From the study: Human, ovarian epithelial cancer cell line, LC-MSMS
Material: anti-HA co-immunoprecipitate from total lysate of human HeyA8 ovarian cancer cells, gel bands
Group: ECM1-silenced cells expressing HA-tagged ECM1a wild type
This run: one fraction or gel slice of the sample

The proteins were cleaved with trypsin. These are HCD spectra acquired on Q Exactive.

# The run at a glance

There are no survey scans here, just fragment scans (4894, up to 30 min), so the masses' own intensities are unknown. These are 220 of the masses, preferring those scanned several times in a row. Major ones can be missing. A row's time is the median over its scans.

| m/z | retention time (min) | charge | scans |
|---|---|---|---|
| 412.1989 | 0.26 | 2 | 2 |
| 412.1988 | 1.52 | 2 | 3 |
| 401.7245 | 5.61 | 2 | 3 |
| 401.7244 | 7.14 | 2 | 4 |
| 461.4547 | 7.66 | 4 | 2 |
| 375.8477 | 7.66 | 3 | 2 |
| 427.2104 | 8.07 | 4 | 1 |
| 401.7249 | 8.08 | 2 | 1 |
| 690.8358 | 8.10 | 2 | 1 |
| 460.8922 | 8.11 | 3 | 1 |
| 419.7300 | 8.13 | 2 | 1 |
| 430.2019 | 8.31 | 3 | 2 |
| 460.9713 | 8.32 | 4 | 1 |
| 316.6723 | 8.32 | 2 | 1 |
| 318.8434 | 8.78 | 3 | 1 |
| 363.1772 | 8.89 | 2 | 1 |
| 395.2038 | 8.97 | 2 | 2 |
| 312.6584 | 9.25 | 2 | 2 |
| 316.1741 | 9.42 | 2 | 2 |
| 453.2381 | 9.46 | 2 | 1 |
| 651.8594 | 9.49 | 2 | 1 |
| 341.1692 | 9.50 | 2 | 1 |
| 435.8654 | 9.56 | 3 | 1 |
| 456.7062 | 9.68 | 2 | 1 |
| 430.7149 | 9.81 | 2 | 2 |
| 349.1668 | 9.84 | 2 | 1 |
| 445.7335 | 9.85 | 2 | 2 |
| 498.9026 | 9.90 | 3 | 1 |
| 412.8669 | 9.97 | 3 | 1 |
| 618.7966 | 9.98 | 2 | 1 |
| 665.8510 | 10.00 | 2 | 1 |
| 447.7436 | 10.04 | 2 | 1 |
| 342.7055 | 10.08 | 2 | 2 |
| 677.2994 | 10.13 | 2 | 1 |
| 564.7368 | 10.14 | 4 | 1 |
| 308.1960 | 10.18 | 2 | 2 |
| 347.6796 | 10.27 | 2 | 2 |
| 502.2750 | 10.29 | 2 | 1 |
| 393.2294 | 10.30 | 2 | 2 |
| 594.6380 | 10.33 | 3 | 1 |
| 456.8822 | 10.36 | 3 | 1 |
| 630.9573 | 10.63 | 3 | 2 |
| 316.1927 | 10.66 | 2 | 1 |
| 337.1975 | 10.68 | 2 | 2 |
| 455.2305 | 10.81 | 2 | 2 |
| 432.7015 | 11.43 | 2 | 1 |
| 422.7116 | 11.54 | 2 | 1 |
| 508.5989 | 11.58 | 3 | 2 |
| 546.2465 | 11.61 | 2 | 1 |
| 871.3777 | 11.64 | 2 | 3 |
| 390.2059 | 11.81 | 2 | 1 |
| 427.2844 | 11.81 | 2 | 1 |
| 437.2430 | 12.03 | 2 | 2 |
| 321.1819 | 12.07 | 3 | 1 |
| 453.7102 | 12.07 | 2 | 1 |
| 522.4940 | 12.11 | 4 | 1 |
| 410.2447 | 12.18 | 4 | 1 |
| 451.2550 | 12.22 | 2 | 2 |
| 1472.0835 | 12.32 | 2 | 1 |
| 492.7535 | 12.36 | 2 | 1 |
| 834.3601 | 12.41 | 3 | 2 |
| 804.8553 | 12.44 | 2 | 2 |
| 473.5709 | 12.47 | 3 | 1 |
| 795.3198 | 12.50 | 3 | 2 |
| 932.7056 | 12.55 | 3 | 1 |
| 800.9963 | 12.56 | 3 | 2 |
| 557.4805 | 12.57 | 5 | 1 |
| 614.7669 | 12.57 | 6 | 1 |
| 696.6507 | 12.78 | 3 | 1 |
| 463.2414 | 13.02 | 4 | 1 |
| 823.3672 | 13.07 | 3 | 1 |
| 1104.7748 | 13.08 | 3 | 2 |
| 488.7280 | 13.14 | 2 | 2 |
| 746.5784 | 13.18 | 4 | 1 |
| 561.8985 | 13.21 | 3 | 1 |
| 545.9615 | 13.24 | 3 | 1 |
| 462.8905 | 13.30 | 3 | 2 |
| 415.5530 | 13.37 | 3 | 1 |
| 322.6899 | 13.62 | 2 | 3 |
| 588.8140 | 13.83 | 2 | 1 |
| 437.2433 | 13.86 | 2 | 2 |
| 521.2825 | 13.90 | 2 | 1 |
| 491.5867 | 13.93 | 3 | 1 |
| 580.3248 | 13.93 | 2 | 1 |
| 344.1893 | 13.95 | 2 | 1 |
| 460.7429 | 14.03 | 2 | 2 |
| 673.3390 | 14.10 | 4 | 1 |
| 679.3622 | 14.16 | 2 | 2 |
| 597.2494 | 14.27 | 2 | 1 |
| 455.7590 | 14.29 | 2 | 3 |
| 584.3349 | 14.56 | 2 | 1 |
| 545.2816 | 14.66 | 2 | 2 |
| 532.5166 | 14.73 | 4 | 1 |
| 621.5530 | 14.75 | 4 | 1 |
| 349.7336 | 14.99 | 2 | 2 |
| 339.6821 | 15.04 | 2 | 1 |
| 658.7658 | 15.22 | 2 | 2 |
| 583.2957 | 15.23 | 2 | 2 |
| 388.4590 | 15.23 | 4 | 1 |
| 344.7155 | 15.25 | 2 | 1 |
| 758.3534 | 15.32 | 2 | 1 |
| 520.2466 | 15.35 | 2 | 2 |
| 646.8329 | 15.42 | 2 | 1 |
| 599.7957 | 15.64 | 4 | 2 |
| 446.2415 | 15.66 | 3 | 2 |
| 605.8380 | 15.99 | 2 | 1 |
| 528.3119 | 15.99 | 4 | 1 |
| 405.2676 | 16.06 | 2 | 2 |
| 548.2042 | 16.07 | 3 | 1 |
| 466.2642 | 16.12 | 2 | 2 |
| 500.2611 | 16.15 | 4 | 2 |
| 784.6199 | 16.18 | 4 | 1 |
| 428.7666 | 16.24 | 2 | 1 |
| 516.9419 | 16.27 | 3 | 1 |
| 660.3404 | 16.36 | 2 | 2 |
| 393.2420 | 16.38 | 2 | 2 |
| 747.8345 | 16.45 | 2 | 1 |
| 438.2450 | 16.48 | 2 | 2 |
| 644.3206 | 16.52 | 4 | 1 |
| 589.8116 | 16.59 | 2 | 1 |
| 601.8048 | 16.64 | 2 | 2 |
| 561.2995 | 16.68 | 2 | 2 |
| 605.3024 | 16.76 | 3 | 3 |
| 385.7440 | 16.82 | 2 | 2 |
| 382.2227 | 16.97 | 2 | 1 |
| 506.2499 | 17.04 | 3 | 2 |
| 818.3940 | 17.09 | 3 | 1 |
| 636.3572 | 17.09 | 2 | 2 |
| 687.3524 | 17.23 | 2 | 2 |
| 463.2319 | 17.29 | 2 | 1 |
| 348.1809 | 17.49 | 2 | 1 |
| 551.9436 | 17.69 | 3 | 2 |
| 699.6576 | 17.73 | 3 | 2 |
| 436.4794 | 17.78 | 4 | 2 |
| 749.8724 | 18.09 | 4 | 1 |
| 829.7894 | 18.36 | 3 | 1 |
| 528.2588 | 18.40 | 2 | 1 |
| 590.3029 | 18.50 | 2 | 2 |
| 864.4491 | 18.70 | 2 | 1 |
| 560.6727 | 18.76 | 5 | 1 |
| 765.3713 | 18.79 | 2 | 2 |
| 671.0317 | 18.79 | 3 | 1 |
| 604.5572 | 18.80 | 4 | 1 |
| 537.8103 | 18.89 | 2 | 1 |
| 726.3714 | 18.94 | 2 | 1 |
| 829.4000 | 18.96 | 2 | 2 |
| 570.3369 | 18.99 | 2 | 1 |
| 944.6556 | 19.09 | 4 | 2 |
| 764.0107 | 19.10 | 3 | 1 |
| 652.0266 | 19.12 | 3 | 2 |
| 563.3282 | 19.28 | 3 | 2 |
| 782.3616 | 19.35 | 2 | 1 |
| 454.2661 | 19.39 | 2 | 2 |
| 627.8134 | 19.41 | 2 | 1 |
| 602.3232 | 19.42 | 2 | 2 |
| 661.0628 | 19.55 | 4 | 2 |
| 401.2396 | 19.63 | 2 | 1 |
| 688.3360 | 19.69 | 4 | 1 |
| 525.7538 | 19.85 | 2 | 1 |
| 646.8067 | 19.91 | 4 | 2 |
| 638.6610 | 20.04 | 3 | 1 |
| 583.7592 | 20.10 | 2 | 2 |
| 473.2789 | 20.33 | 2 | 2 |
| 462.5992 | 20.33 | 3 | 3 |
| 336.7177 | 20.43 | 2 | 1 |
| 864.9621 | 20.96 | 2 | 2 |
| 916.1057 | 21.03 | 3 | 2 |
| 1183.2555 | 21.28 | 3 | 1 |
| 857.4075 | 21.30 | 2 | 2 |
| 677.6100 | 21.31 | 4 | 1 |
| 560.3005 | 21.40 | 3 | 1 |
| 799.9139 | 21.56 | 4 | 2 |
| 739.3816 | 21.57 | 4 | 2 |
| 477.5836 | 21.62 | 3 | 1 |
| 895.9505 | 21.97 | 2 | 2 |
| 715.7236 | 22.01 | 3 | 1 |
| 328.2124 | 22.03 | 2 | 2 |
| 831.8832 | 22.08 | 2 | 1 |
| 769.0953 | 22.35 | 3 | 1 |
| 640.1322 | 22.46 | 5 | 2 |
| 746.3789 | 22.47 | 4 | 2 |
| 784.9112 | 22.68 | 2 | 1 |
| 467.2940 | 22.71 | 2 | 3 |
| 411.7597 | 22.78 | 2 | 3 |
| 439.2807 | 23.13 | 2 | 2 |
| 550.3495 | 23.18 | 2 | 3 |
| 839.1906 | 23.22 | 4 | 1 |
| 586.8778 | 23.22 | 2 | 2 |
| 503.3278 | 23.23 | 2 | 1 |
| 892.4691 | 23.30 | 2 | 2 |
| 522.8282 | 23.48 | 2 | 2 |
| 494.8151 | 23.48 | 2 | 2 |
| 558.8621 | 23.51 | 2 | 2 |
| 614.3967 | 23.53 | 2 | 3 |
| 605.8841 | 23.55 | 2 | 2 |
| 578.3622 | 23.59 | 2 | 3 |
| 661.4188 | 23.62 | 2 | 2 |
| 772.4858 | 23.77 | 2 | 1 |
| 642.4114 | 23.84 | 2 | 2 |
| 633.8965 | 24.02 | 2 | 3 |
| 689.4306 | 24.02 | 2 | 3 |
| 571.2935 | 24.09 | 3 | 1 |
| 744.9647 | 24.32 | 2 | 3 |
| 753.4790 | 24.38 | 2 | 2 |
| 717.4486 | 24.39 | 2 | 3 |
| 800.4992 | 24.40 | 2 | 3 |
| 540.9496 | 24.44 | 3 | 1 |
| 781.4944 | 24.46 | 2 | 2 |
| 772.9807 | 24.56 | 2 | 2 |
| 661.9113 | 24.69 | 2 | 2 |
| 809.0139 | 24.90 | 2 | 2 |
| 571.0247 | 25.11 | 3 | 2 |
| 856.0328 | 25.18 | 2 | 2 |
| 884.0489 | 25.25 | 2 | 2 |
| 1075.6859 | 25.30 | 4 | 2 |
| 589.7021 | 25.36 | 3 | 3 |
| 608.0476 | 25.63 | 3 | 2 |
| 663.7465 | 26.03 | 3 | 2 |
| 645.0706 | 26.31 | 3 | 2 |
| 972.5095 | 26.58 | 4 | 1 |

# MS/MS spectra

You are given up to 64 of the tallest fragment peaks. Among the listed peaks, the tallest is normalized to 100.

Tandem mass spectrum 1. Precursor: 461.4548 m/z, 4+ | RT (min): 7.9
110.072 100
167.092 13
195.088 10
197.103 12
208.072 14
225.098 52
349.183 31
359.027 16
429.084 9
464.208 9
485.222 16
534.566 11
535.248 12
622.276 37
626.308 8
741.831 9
Fragment assignments: 349.183: y3 +SSR | 464.208: y4 +D | 535.248: y5 +A | 622.276: y6 +S | 225.098: b2 +SH | 197.103: a2 | 167.092: internal-GH-CO | 195.088: internal-GH | 110.072: immonium H
Possible identities:
1. SHHEDRAGHGHSADSSR - probable

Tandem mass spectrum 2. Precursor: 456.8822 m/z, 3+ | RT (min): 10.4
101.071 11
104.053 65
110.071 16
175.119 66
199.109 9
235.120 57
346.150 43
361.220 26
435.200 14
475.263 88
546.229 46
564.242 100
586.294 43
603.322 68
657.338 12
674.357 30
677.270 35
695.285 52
Fragment assignments: 175.119: y1 +R | 361.220: y3 +SV | 475.263: y4 +N | 603.322: y5 +Q | 674.357: y6 +A | 235.120: b2 +HP | 435.200: b4 +EA | 564.242: b5 +E | 695.285: b6 +M | 586.294: y5-NH3 | 657.338: y6-NH3 | 346.150: b3-H2O | 546.229: b5-H2O | 677.270: b6-H2O | 101.071: immonium Q | 104.053: immonium M | 110.071: immonium H
Possible identities:
1. HPEAEMAQNSVR - confident

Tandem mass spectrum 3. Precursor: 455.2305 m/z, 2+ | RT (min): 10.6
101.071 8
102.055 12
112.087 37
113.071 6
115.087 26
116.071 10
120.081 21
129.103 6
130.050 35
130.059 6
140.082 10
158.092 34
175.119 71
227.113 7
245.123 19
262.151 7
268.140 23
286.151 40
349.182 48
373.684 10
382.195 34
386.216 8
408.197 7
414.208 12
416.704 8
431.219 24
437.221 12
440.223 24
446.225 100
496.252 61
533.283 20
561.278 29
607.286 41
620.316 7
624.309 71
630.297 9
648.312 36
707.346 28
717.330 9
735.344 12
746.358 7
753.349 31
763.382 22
Fragment assignments: 175.119: y1 +R | 262.151: y2 +S | 349.182: y3 +S | 496.252: y4 +F | 624.309: y5 +Q | 130.050: b1 +[Acetyl]-S | 286.151: b2 +R | 414.208: b3 +Q | 561.278: b4 +F | 648.312: b5 +S | 735.344: b6 +S | 158.092: y1-NH3 | 245.123: y2-NH3 | 607.286: y5-NH3 | 763.382: y6-NH3 | 382.195: y6-NH3++ | 268.140: b2-H2O | 630.297: b5-H2O | 717.330: b6-H2O | 102.055: a1 | 386.216: a3 | 533.283: a4 | 620.316: a5 | 707.346: a6 | 446.225: p-H2O++ | 101.071: immonium Q | 112.087: immonium R-NH3 | 120.081: immonium F
Possible identities:
1. [Acetyl]-SRQFSSR - confident

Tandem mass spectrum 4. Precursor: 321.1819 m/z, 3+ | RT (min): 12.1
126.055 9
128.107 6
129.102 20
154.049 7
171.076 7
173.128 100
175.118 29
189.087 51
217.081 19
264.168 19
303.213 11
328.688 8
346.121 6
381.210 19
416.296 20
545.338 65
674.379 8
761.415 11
Fragment assignments: 175.118: y1 +R | 303.213: y2 +K | 416.296: y3 +I | 545.338: y4 +E | 674.379: y5 +E | 761.415: y6 +S | 381.210: y6++ | 264.168: y4-H2O++ | 328.688: y5-H2O++ | 173.128: a2 | 189.087: internal-SE-CO | 217.081: internal-SE | 346.121: internal-SEE
Possible identities:
1. SLSEEIKR - confident

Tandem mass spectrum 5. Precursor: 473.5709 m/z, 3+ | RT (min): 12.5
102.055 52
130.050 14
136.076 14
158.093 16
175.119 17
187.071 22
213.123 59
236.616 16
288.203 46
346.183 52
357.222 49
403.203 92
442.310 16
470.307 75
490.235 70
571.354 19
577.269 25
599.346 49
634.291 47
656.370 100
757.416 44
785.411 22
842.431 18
Fragment assignments: 175.119: y1 +R | 346.183: y4 +GGG | 403.203: y5 +G | 490.235: y6 +S | 577.269: y7 +S | 634.291: y8 +G | 357.222: b3 +RSL | 470.307: b4 +L | 599.346: b5 +E | 656.370: b6 +G | 785.411: b7 +E | 842.431: b8 +G | 158.093: y1-NH3 | 236.616: y6-H2O++ | 442.310: a4 | 571.354: a5 | 757.416: a7 | 187.071: internal-EG | 102.055: immonium E
Possible identities:
1. RSLLEGEGSSGGGGR - confident

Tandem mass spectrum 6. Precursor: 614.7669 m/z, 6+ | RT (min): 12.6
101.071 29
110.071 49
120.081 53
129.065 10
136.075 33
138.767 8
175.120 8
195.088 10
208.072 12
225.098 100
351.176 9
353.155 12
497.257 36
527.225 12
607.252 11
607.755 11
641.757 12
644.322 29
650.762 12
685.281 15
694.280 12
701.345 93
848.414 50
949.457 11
Fragment assignments: 175.120: y1 +R | 497.257: y4 +GQH | 644.322: y5 +F | 701.345: y6 +G | 351.176: y6++ | 848.414: y7 +F | 949.457: y8 +T | 225.098: b2 +SH | 353.155: b3 +Q | 527.225: b5 +SS | 607.252: b12++ | 650.762: b13++ +S | 694.280: b14++ +S | 641.757: b13-H2O++ | 685.281: b14-H2O++ | 195.088: internal-HG | 101.071: immonium Q | 110.071: immonium H | 120.081: immonium F | 136.075: immonium Y | 607.755: b12++ M+1
Possible identities:
1. SHQSSYGQHGSGSSQSSGYGQHGSSSGQTFGFGQHR - probable

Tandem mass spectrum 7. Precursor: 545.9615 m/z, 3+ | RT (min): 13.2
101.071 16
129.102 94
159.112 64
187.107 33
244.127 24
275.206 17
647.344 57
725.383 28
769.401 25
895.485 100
Fragment assignments: 275.206: y2 +KK | 895.485: y7 | 647.344: y11++ | 725.383: y13++ +GV | 187.107: b2 +VS | 244.127: b3 +G | 129.102: y1-H2O | 159.112: a2
Possible identities:
1. VSGVGNNISFEEKKK - probable

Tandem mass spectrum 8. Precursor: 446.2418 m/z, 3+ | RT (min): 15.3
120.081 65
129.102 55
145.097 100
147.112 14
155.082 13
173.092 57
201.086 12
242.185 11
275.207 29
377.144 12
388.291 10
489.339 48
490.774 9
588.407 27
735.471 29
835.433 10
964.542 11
Fragment assignments: 147.112: y1 +K | 275.207: y2 +K | 388.291: y3 +L | 489.339: y4 +T | 588.407: y5 +V | 735.471: y6 +F | 964.542: y8 +ND | 173.092: b2 +TA | 129.102: y1-H2O | 155.082: b2-H2O | 145.097: a2 | 201.086: internal-AE | 242.185: internal-LK | 377.144: internal-NDF | 120.081: immonium F
Possible identities:
1. TAAENDFVTLKK - confident

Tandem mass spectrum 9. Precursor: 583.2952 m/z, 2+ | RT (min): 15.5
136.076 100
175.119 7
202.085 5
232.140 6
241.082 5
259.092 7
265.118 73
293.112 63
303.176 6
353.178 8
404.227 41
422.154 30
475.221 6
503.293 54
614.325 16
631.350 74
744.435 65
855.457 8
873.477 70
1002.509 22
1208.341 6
Fragment assignments: 175.119: y1 +R | 232.140: y2 +G | 303.176: y3 +A | 404.227: y4 +T | 503.293: y5 +V | 631.350: y6 +Q | 744.435: y7 +L | 873.477: y8 +E | 1002.509: y9 +E | 293.112: b2 +YE | 422.154: b3 +E | 614.325: y6-NH3 | 265.118: a2 | 241.082: internal-EE-H2O | 259.092: internal-EE | 136.076: immonium Y
Possible identities:
1. YEELQVTAGR - confident

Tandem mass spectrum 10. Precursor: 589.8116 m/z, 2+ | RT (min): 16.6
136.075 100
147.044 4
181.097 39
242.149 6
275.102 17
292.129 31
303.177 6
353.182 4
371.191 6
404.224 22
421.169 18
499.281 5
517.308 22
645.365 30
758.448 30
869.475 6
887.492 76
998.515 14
Fragment assignments: 303.177: y3 +AGR | 404.224: y4 +T | 517.308: y5 +I | 645.365: y6 +Q | 758.448: y7 +L | 887.492: y8 +E | 292.129: b2 +YQ | 421.169: b3 +E | 869.475: y8-H2O | 998.515: y9-NH3 | 275.102: b2-NH3 | 242.149: internal-LQ | 353.182: internal-QEL-H2O | 371.191: internal-QEL | 136.075: immonium Y
Possible identities:
1. YQELQITAGR - confident

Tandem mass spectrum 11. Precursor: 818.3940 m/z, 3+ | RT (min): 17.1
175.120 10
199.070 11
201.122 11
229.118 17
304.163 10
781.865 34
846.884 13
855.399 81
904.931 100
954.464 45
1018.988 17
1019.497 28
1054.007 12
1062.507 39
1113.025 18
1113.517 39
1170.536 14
Fragment assignments: 175.120: y1 +R | 304.163: y2 +E | 781.865: y13++ | 855.399: y14++ +F | 904.931: y15++ +V | 954.464: y16++ +V | 1018.988: y17++ +E | 1062.507: y18++ +S | 1113.025: y19++ +T | 1170.536: y20++ +D | 229.118: b2 +LD | 846.884: y14-NH3++ | 201.122: a2 | 1019.497: y17++ M+1 | 1113.517: y19++ M+1
Possible identities:
1. LDTSEVVFNSKEQGSWGREER - confident

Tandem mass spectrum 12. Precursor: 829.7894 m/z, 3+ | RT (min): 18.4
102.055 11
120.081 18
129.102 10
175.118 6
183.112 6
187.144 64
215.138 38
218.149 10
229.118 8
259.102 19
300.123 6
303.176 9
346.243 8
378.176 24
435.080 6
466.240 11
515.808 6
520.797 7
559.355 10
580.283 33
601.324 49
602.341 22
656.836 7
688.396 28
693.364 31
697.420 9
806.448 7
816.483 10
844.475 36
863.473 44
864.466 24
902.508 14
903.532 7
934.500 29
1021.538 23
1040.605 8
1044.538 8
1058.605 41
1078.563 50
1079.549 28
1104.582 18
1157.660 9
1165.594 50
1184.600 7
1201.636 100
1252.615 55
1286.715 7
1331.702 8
Fragment assignments: 218.149: y2 +AK | 346.243: y3 +K | 559.355: y5 +NV | 688.396: y6 +E | 1104.582: y10 | 1201.636: y11 +P | 601.324: y11++ | 215.138: b2 +TL | 816.483: b8 | 1058.605: b10 +LE | 1286.715: b12 +VE | 129.102: y1-H2O | 1184.600: y11-NH3 | 656.836: y12-H2O++ | 934.500: y17-H2O++ | 697.420: b7-H2O | 520.797: b10-H2O++ | 187.144: a2 | 229.118: internal-EV | 102.055: immonium E
Possible identities:
1. TLTGKTITLEVEPSDTIENVKAK - confident

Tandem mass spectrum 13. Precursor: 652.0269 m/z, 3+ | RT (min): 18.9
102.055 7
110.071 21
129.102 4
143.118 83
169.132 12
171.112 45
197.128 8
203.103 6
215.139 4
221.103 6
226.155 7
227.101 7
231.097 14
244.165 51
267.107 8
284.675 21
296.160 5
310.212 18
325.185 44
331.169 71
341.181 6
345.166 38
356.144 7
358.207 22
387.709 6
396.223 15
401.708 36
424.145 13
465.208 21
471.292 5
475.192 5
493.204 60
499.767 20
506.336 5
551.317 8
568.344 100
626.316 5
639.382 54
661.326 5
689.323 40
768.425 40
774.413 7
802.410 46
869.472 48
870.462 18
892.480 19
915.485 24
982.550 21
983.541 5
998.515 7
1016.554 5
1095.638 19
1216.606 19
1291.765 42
Fragment assignments: 244.165: y2 +PK | 358.207: y3 +N | 471.292: y4 +L | 568.344: y5 +P | 284.675: y5++ | 639.382: y6 +A | 768.425: y7 +E | 869.472: y8 +T | 982.550: y9 +L | 1095.638: y10 +L | 1291.765: y12 +PV | 892.480: y16++ | 171.112: b2 +VA | 129.102: y1-H2O | 226.155: y2-H2O | 341.181: y3-NH3 | 551.317: y5-NH3 | 143.118: a2 | 169.132: internal-PV-CO | 197.128: internal-PV | 203.103: internal-TE-CO | 215.139: internal-LT | 227.101: internal-PE | 231.097: internal-TE | 267.107: internal-EH | 310.212: internal-PVL | 325.185: internal-PLN | 356.144: internal-PEE | 396.223: internal-APLN | 493.204: internal-PEEH | 689.323: internal-PEEHPV | 102.055: immonium E | 110.071: immonium H
Possible identities:
1. VAPEEHPVLLTEAPLNPK - probable

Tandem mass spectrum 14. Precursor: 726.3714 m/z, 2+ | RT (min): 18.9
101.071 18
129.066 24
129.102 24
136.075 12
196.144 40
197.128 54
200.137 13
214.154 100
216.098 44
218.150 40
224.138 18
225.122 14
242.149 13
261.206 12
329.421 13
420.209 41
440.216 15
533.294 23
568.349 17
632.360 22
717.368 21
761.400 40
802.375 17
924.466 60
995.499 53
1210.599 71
Fragment assignments: 218.150: y2 +AK | 420.209: y4 +SD | 533.294: y5 +L | 632.360: y6 +V | 761.400: y7 +E | 924.466: y8 +Y | 995.499: y9 +A | 1210.599: y11 +SQ | 242.149: b2 +QI | 129.102: y1-H2O | 200.137: y2-H2O | 224.138: b2-H2O | 225.122: b2-NH3 | 440.216: b4-NH3 | 802.375: b7-H2O | 101.071: a1 | 214.154: a2 | 717.368: p-H2O++ | 216.098: internal-SQ | 136.075: immonium Y
Possible identities:
1. QISQAYEVLSDAK - confident

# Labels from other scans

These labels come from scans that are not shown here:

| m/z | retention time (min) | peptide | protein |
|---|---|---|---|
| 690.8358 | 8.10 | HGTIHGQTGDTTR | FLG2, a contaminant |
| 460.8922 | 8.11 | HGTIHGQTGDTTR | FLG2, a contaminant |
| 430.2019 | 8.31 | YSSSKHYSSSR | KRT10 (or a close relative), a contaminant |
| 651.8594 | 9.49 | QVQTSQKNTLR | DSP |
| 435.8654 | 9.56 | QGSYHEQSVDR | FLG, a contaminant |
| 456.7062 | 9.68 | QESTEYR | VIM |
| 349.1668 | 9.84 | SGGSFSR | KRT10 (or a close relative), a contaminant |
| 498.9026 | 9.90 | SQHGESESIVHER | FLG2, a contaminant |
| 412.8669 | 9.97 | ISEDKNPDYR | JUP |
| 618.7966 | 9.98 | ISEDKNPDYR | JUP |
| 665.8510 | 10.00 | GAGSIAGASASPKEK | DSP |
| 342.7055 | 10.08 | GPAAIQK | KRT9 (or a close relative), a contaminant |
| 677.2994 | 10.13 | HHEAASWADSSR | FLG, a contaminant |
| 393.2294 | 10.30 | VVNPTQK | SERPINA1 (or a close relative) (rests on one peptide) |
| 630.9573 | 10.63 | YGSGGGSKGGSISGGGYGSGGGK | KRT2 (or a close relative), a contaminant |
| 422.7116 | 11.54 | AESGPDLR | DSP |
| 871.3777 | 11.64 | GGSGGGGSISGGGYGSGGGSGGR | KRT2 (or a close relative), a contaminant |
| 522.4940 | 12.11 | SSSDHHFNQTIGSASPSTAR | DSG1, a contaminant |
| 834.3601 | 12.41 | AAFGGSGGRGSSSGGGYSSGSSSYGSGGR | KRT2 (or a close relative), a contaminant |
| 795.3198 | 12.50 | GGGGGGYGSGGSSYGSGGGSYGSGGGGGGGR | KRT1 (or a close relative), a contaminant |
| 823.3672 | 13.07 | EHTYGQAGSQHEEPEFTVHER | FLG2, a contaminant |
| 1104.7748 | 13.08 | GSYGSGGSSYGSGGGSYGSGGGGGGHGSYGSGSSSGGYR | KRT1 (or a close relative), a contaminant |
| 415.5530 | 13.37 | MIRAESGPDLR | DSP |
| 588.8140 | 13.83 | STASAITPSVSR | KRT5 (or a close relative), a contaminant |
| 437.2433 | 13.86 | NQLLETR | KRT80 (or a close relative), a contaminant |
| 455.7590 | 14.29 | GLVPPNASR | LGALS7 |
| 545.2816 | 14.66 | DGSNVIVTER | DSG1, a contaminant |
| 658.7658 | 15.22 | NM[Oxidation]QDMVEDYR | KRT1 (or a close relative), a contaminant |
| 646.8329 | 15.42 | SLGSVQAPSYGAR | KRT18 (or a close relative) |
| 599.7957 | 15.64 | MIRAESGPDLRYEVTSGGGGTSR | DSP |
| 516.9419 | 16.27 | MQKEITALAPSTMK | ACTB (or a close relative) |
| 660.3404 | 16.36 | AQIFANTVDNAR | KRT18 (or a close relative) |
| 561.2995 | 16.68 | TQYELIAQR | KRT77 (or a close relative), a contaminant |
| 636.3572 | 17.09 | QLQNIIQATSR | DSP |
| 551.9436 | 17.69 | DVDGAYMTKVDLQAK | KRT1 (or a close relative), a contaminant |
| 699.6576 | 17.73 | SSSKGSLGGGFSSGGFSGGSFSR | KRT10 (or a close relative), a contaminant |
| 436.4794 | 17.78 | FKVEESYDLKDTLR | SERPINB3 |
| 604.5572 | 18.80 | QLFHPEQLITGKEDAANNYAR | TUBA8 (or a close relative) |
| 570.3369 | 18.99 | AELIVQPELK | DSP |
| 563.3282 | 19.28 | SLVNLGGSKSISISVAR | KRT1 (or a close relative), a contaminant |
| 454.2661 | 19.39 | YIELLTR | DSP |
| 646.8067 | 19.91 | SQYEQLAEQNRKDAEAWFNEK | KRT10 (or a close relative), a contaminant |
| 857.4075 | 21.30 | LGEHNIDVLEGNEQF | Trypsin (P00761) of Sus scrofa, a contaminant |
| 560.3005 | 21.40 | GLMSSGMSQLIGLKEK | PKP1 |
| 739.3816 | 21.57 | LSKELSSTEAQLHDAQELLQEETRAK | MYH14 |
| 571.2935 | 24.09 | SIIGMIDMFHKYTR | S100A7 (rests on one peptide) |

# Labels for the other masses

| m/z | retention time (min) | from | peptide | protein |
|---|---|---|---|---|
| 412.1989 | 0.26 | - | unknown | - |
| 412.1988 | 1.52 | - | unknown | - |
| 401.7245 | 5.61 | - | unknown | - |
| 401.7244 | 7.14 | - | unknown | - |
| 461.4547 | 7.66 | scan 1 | SHHEDRAGHGHSADSSR | FLG, a contaminant |
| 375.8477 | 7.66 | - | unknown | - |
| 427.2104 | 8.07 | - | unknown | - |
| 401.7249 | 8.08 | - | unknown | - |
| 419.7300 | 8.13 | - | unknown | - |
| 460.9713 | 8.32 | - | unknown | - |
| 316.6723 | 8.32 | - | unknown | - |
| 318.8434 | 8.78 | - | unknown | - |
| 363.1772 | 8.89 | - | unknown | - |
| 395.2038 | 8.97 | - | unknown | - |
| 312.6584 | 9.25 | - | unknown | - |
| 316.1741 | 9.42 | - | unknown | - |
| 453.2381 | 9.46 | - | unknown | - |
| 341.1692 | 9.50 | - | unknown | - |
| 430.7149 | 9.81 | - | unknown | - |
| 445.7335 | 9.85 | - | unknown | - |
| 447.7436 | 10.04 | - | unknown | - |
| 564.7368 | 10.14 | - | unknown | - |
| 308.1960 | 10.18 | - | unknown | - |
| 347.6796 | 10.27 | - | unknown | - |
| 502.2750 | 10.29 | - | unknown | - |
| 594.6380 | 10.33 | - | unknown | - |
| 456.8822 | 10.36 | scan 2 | HPEAEMAQNSVR | JUP |
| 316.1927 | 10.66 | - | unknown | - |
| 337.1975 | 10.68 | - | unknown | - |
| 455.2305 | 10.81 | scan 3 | [Acetyl]-SRQFSSR | KRT1 (or a close relative), a contaminant |
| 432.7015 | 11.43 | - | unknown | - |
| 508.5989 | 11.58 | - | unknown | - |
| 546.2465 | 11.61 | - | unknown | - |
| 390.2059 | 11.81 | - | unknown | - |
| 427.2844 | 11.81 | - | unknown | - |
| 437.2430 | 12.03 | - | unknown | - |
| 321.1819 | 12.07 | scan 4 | SLSEEIKR | DSP |
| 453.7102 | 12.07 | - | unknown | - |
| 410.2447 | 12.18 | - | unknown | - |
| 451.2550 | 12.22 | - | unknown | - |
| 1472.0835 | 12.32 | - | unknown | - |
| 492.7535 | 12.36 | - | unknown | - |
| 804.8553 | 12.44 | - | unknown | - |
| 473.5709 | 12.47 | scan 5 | RSLLEGEGSSGGGGR | KRT10 (or a close relative), a contaminant |
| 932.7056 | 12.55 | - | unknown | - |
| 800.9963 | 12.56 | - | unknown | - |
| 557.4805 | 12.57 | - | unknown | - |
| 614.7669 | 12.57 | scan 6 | SHQSSYGQHGSGSSQSSGYGQHGSSSGQTFGFGQHR | FLG2, a contaminant |
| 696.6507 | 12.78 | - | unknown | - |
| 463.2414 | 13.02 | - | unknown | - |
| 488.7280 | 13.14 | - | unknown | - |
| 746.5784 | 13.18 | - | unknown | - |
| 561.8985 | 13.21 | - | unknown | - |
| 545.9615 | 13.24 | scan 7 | VSGVGNNISFEEKKK | A2ML1 |
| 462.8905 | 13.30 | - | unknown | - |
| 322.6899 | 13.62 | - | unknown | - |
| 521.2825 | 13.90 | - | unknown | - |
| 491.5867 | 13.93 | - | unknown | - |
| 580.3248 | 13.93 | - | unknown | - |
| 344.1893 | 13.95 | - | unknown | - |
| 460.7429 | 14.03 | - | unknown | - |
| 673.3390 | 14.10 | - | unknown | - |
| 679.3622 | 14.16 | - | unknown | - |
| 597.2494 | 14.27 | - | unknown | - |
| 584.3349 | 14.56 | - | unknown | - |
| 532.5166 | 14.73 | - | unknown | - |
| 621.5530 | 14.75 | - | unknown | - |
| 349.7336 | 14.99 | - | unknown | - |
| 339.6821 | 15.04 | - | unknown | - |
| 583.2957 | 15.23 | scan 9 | YEELQVTAGR | KRT6A (or a close relative), a contaminant |
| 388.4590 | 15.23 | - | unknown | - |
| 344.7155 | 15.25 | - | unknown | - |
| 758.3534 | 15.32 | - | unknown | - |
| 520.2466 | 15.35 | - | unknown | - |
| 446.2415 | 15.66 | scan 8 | TAAENDFVTLKK | KRT2 (or a close relative), a contaminant |
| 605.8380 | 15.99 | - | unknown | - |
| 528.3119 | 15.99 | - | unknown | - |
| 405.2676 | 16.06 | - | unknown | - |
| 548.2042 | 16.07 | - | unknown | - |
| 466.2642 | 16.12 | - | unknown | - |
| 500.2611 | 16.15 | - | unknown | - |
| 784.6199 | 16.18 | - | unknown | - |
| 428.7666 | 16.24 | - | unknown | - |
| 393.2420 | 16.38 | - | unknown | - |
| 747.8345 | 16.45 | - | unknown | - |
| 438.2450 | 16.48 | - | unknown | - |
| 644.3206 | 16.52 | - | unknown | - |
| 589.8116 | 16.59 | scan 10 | YQELQITAGR | KRT77 (or a close relative), a contaminant |
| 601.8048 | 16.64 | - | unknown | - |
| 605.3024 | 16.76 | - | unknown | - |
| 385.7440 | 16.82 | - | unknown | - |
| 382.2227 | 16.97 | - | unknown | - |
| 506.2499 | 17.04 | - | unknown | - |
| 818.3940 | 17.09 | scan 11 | LDTSEVVFNSKEQGSWGREER | LGALS7 |
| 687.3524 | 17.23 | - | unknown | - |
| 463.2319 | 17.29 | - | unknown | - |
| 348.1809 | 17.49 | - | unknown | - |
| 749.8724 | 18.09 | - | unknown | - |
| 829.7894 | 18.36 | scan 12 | TLTGKTITLEVEPSDTIENVKAK | UBA52 (or a close relative) |
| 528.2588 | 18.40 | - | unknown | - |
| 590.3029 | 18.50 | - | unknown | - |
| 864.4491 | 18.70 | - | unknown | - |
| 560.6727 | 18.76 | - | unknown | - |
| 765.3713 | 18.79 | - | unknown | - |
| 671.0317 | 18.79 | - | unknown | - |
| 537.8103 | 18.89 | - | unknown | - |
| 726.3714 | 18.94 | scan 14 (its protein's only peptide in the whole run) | QISQAYEVLSDAK | DNAJA1 (rests on one peptide) |
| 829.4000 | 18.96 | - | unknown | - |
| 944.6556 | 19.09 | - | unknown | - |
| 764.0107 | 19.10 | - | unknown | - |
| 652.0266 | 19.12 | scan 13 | VAPEEHPVLLTEAPLNPK | ACTB (or a close relative) |
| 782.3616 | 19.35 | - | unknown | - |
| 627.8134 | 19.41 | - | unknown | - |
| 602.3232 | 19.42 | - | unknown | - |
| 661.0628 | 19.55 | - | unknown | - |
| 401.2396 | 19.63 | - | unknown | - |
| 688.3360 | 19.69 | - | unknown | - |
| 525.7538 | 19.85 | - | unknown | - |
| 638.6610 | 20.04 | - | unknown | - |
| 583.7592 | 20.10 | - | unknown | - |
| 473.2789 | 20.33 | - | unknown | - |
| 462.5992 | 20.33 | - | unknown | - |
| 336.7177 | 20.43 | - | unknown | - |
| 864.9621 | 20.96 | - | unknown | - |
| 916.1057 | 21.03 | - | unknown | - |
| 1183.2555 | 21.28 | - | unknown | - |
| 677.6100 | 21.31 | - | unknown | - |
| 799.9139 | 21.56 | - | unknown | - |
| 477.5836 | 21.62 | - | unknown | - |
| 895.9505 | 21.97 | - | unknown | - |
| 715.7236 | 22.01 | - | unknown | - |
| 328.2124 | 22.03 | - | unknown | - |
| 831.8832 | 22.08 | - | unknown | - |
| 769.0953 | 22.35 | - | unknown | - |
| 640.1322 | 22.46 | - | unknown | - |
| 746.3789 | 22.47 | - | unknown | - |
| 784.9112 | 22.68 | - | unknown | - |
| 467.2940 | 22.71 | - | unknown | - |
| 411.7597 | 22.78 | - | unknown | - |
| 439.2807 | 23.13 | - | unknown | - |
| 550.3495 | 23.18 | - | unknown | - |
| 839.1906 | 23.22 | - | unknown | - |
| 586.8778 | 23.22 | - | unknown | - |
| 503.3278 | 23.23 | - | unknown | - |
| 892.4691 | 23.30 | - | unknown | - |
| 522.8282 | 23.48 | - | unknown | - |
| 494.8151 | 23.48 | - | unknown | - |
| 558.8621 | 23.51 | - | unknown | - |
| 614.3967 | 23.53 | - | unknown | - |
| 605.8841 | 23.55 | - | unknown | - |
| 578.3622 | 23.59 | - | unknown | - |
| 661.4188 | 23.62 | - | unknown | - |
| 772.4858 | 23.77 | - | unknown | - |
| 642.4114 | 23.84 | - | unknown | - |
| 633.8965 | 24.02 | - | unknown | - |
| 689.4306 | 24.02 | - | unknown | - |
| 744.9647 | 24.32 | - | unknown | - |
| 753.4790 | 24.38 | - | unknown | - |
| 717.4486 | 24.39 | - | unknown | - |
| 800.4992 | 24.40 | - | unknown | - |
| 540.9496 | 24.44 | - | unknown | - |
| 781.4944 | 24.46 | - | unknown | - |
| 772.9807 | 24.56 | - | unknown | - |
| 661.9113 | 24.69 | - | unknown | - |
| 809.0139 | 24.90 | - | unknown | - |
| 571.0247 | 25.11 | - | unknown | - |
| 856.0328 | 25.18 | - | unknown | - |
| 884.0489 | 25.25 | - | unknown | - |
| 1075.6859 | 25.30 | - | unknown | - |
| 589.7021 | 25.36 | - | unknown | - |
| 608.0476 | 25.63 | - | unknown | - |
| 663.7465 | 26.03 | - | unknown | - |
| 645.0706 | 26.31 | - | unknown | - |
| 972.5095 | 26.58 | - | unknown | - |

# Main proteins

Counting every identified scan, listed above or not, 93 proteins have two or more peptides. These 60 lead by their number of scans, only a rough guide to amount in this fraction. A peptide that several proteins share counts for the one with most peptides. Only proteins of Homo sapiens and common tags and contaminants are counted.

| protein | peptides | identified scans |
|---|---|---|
| Desmoplakin (DSP, P15924) | 94 | 113 |
| Keratin, type II cytoskeletal 1 (KRT1, P04264), a common contaminant | 61 | 89 |
| Keratin, type I cytoskeletal 10 (KRT10, P13645), a common contaminant | 51 | 83 |
| Filaggrin-2 (FLG2, Q5D862), a common contaminant | 47 | 67 |
| Filaggrin (FLG, P20930), a common contaminant | 52 | 60 |
| Actin, cytoplasmic 1 (ACTB, P60709) | 32 | 53 |
| Keratin, type II cytoskeletal 2 epidermal (KRT2, P35908), a common contaminant | 38 | 46 |
| Desmoglein-1 (DSG1, Q02413), a common contaminant | 16 | 25 |
| Keratin, type II cytoskeletal 6A (KRT6A, P02538), a common contaminant | 20 | 23 |
| Serpin B3 (SERPINB3, P29508) | 19 | 23 |
| Junction plakoglobin (JUP, P14923) | 18 | 23 |
| Phosphoglycerate kinase 1 (PGK1, P00558) | 20 | 22 |
| Galectin-7 (LGALS7, P47929) | 17 | 22 |
| Ubiquitin-ribosomal protein eL40 fusion protein (UBA52, P62987) (or a close relative) | 12 | 19 |
| Keratin, type II cytoskeletal 5 (KRT5, P13647), a common contaminant | 16 | 18 |
| Keratin, type I cytoskeletal 14 (KRT14, P02533), a common contaminant | 15 | 18 |
| Calmodulin-like protein 5 (CALML5, Q9NZT1), a common contaminant | 13 | 16 |
| Trypsin (P00761, Sus scrofa), a common contaminant | 9 | 16 |
| 14-3-3 protein sigma (SFN, P31947) | 9 | 15 |
| Prelamin-A/C (LMNA, P02545) | 13 | 13 |
| Vimentin (VIM, P08670) | 12 | 13 |
| Annexin A2 (ANXA2, P07355) | 10 | 13 |
| Keratin, type I cytoskeletal 9 (KRT9, P35527), a common contaminant | 12 | 12 |
| Myosin-14 (MYH14, Q7Z406) | 12 | 12 |
| Protein POF1B (POF1B, Q8WVV4) | 10 | 11 |
| Epiplakin (EPPK1, P58107) | 10 | 11 |
| Heat shock 70 kDa protein 1A (HSPA1A, P0DMV8) | 10 | 11 |
| Proliferation-associated protein 2G4 (PA2G4, Q9UQ80) | 9 | 10 |
| Protein S100-A9 (S100A9, P06702) | 7 | 10 |
| Keratin, type I cytoskeletal 18 (KRT18, P05783) | 9 | 9 |
| Glyceraldehyde-3-phosphate dehydrogenase (GAPDH, P04406) | 8 | 8 |
| Alpha-enolase (ENO1, P06733) | 7 | 8 |
| Myosin-9 (MYH9, P35579) | 7 | 8 |
| Keratin, type I cytoskeletal 16 (KRT16, P08779), a common contaminant | 6 | 8 |
| Alpha-2-macroglobulin-like protein 1 (A2ML1, A8K2U0) | 7 | 7 |
| Caspase-14 (CASP14, P31944), a common contaminant | 5 | 7 |
| Suprabasin (SBSN, Q6UWP8) | 4 | 7 |
| Peroxiredoxin-1 (PRDX1, Q06830) | 6 | 6 |
| Insulin-degrading enzyme (IDE, P14735) | 5 | 6 |
| Isoform 2 of Tropomyosin alpha-3 chain (TPM3, P06753-2) (or a close relative) | 5 | 6 |
| Kallikrein-10 (KLK10, O43240) | 4 | 6 |
| Tubulin beta-4B chain (TUBB4B, P68371) (or a close relative) | 5 | 5 |
| Heat shock protein beta-1 (HSPB1, P04792) | 5 | 5 |
| Keratin, type II cytoskeletal 1b (KRT77, Q7Z794), a common contaminant | 5 | 5 |
| Keratin, type II cytoskeletal 8 (KRT8, P05787) | 5 | 5 |
| Protein-glutamine gamma-glutamyltransferase E (TGM3, Q08188) | 4 | 5 |
| Fructose-bisphosphate aldolase A (ALDOA, P04075) | 4 | 5 |
| Pyruvate kinase PKM (PKM, P14618) | 4 | 5 |
| Elongation factor 1-alpha 1 (EEF1A1, P68104) (or a close relative) | 4 | 4 |
| Thymidine phosphorylase (TYMP, P19971) | 4 | 4 |
| Dermokine (DMKN, Q6E0U4) | 4 | 4 |
| Adenosylhomocysteinase (AHCY, P23526) | 4 | 4 |
| Glutamine synthetase (GLUL, P15104) | 4 | 4 |
| Cytochrome b-c1 complex subunit 2, mitochondrial (UQCRC2, P22695) | 4 | 4 |
| Calmodulin-1 (CALM1, P0DP23) | 3 | 4 |
| Desmocollin-1 (DSC1, Q08554), a common contaminant | 3 | 4 |
| Immunoglobulin gamma-1 heavy chain (P0DOX5) (or a close relative) | 3 | 4 |
| Albumin (ALB, P02768) | 3 | 4 |
| Plakophilin-1 (PKP1, Q13835) | 3 | 3 |
| Septin-2 (SEPTIN2, Q15019) | 3 | 3 |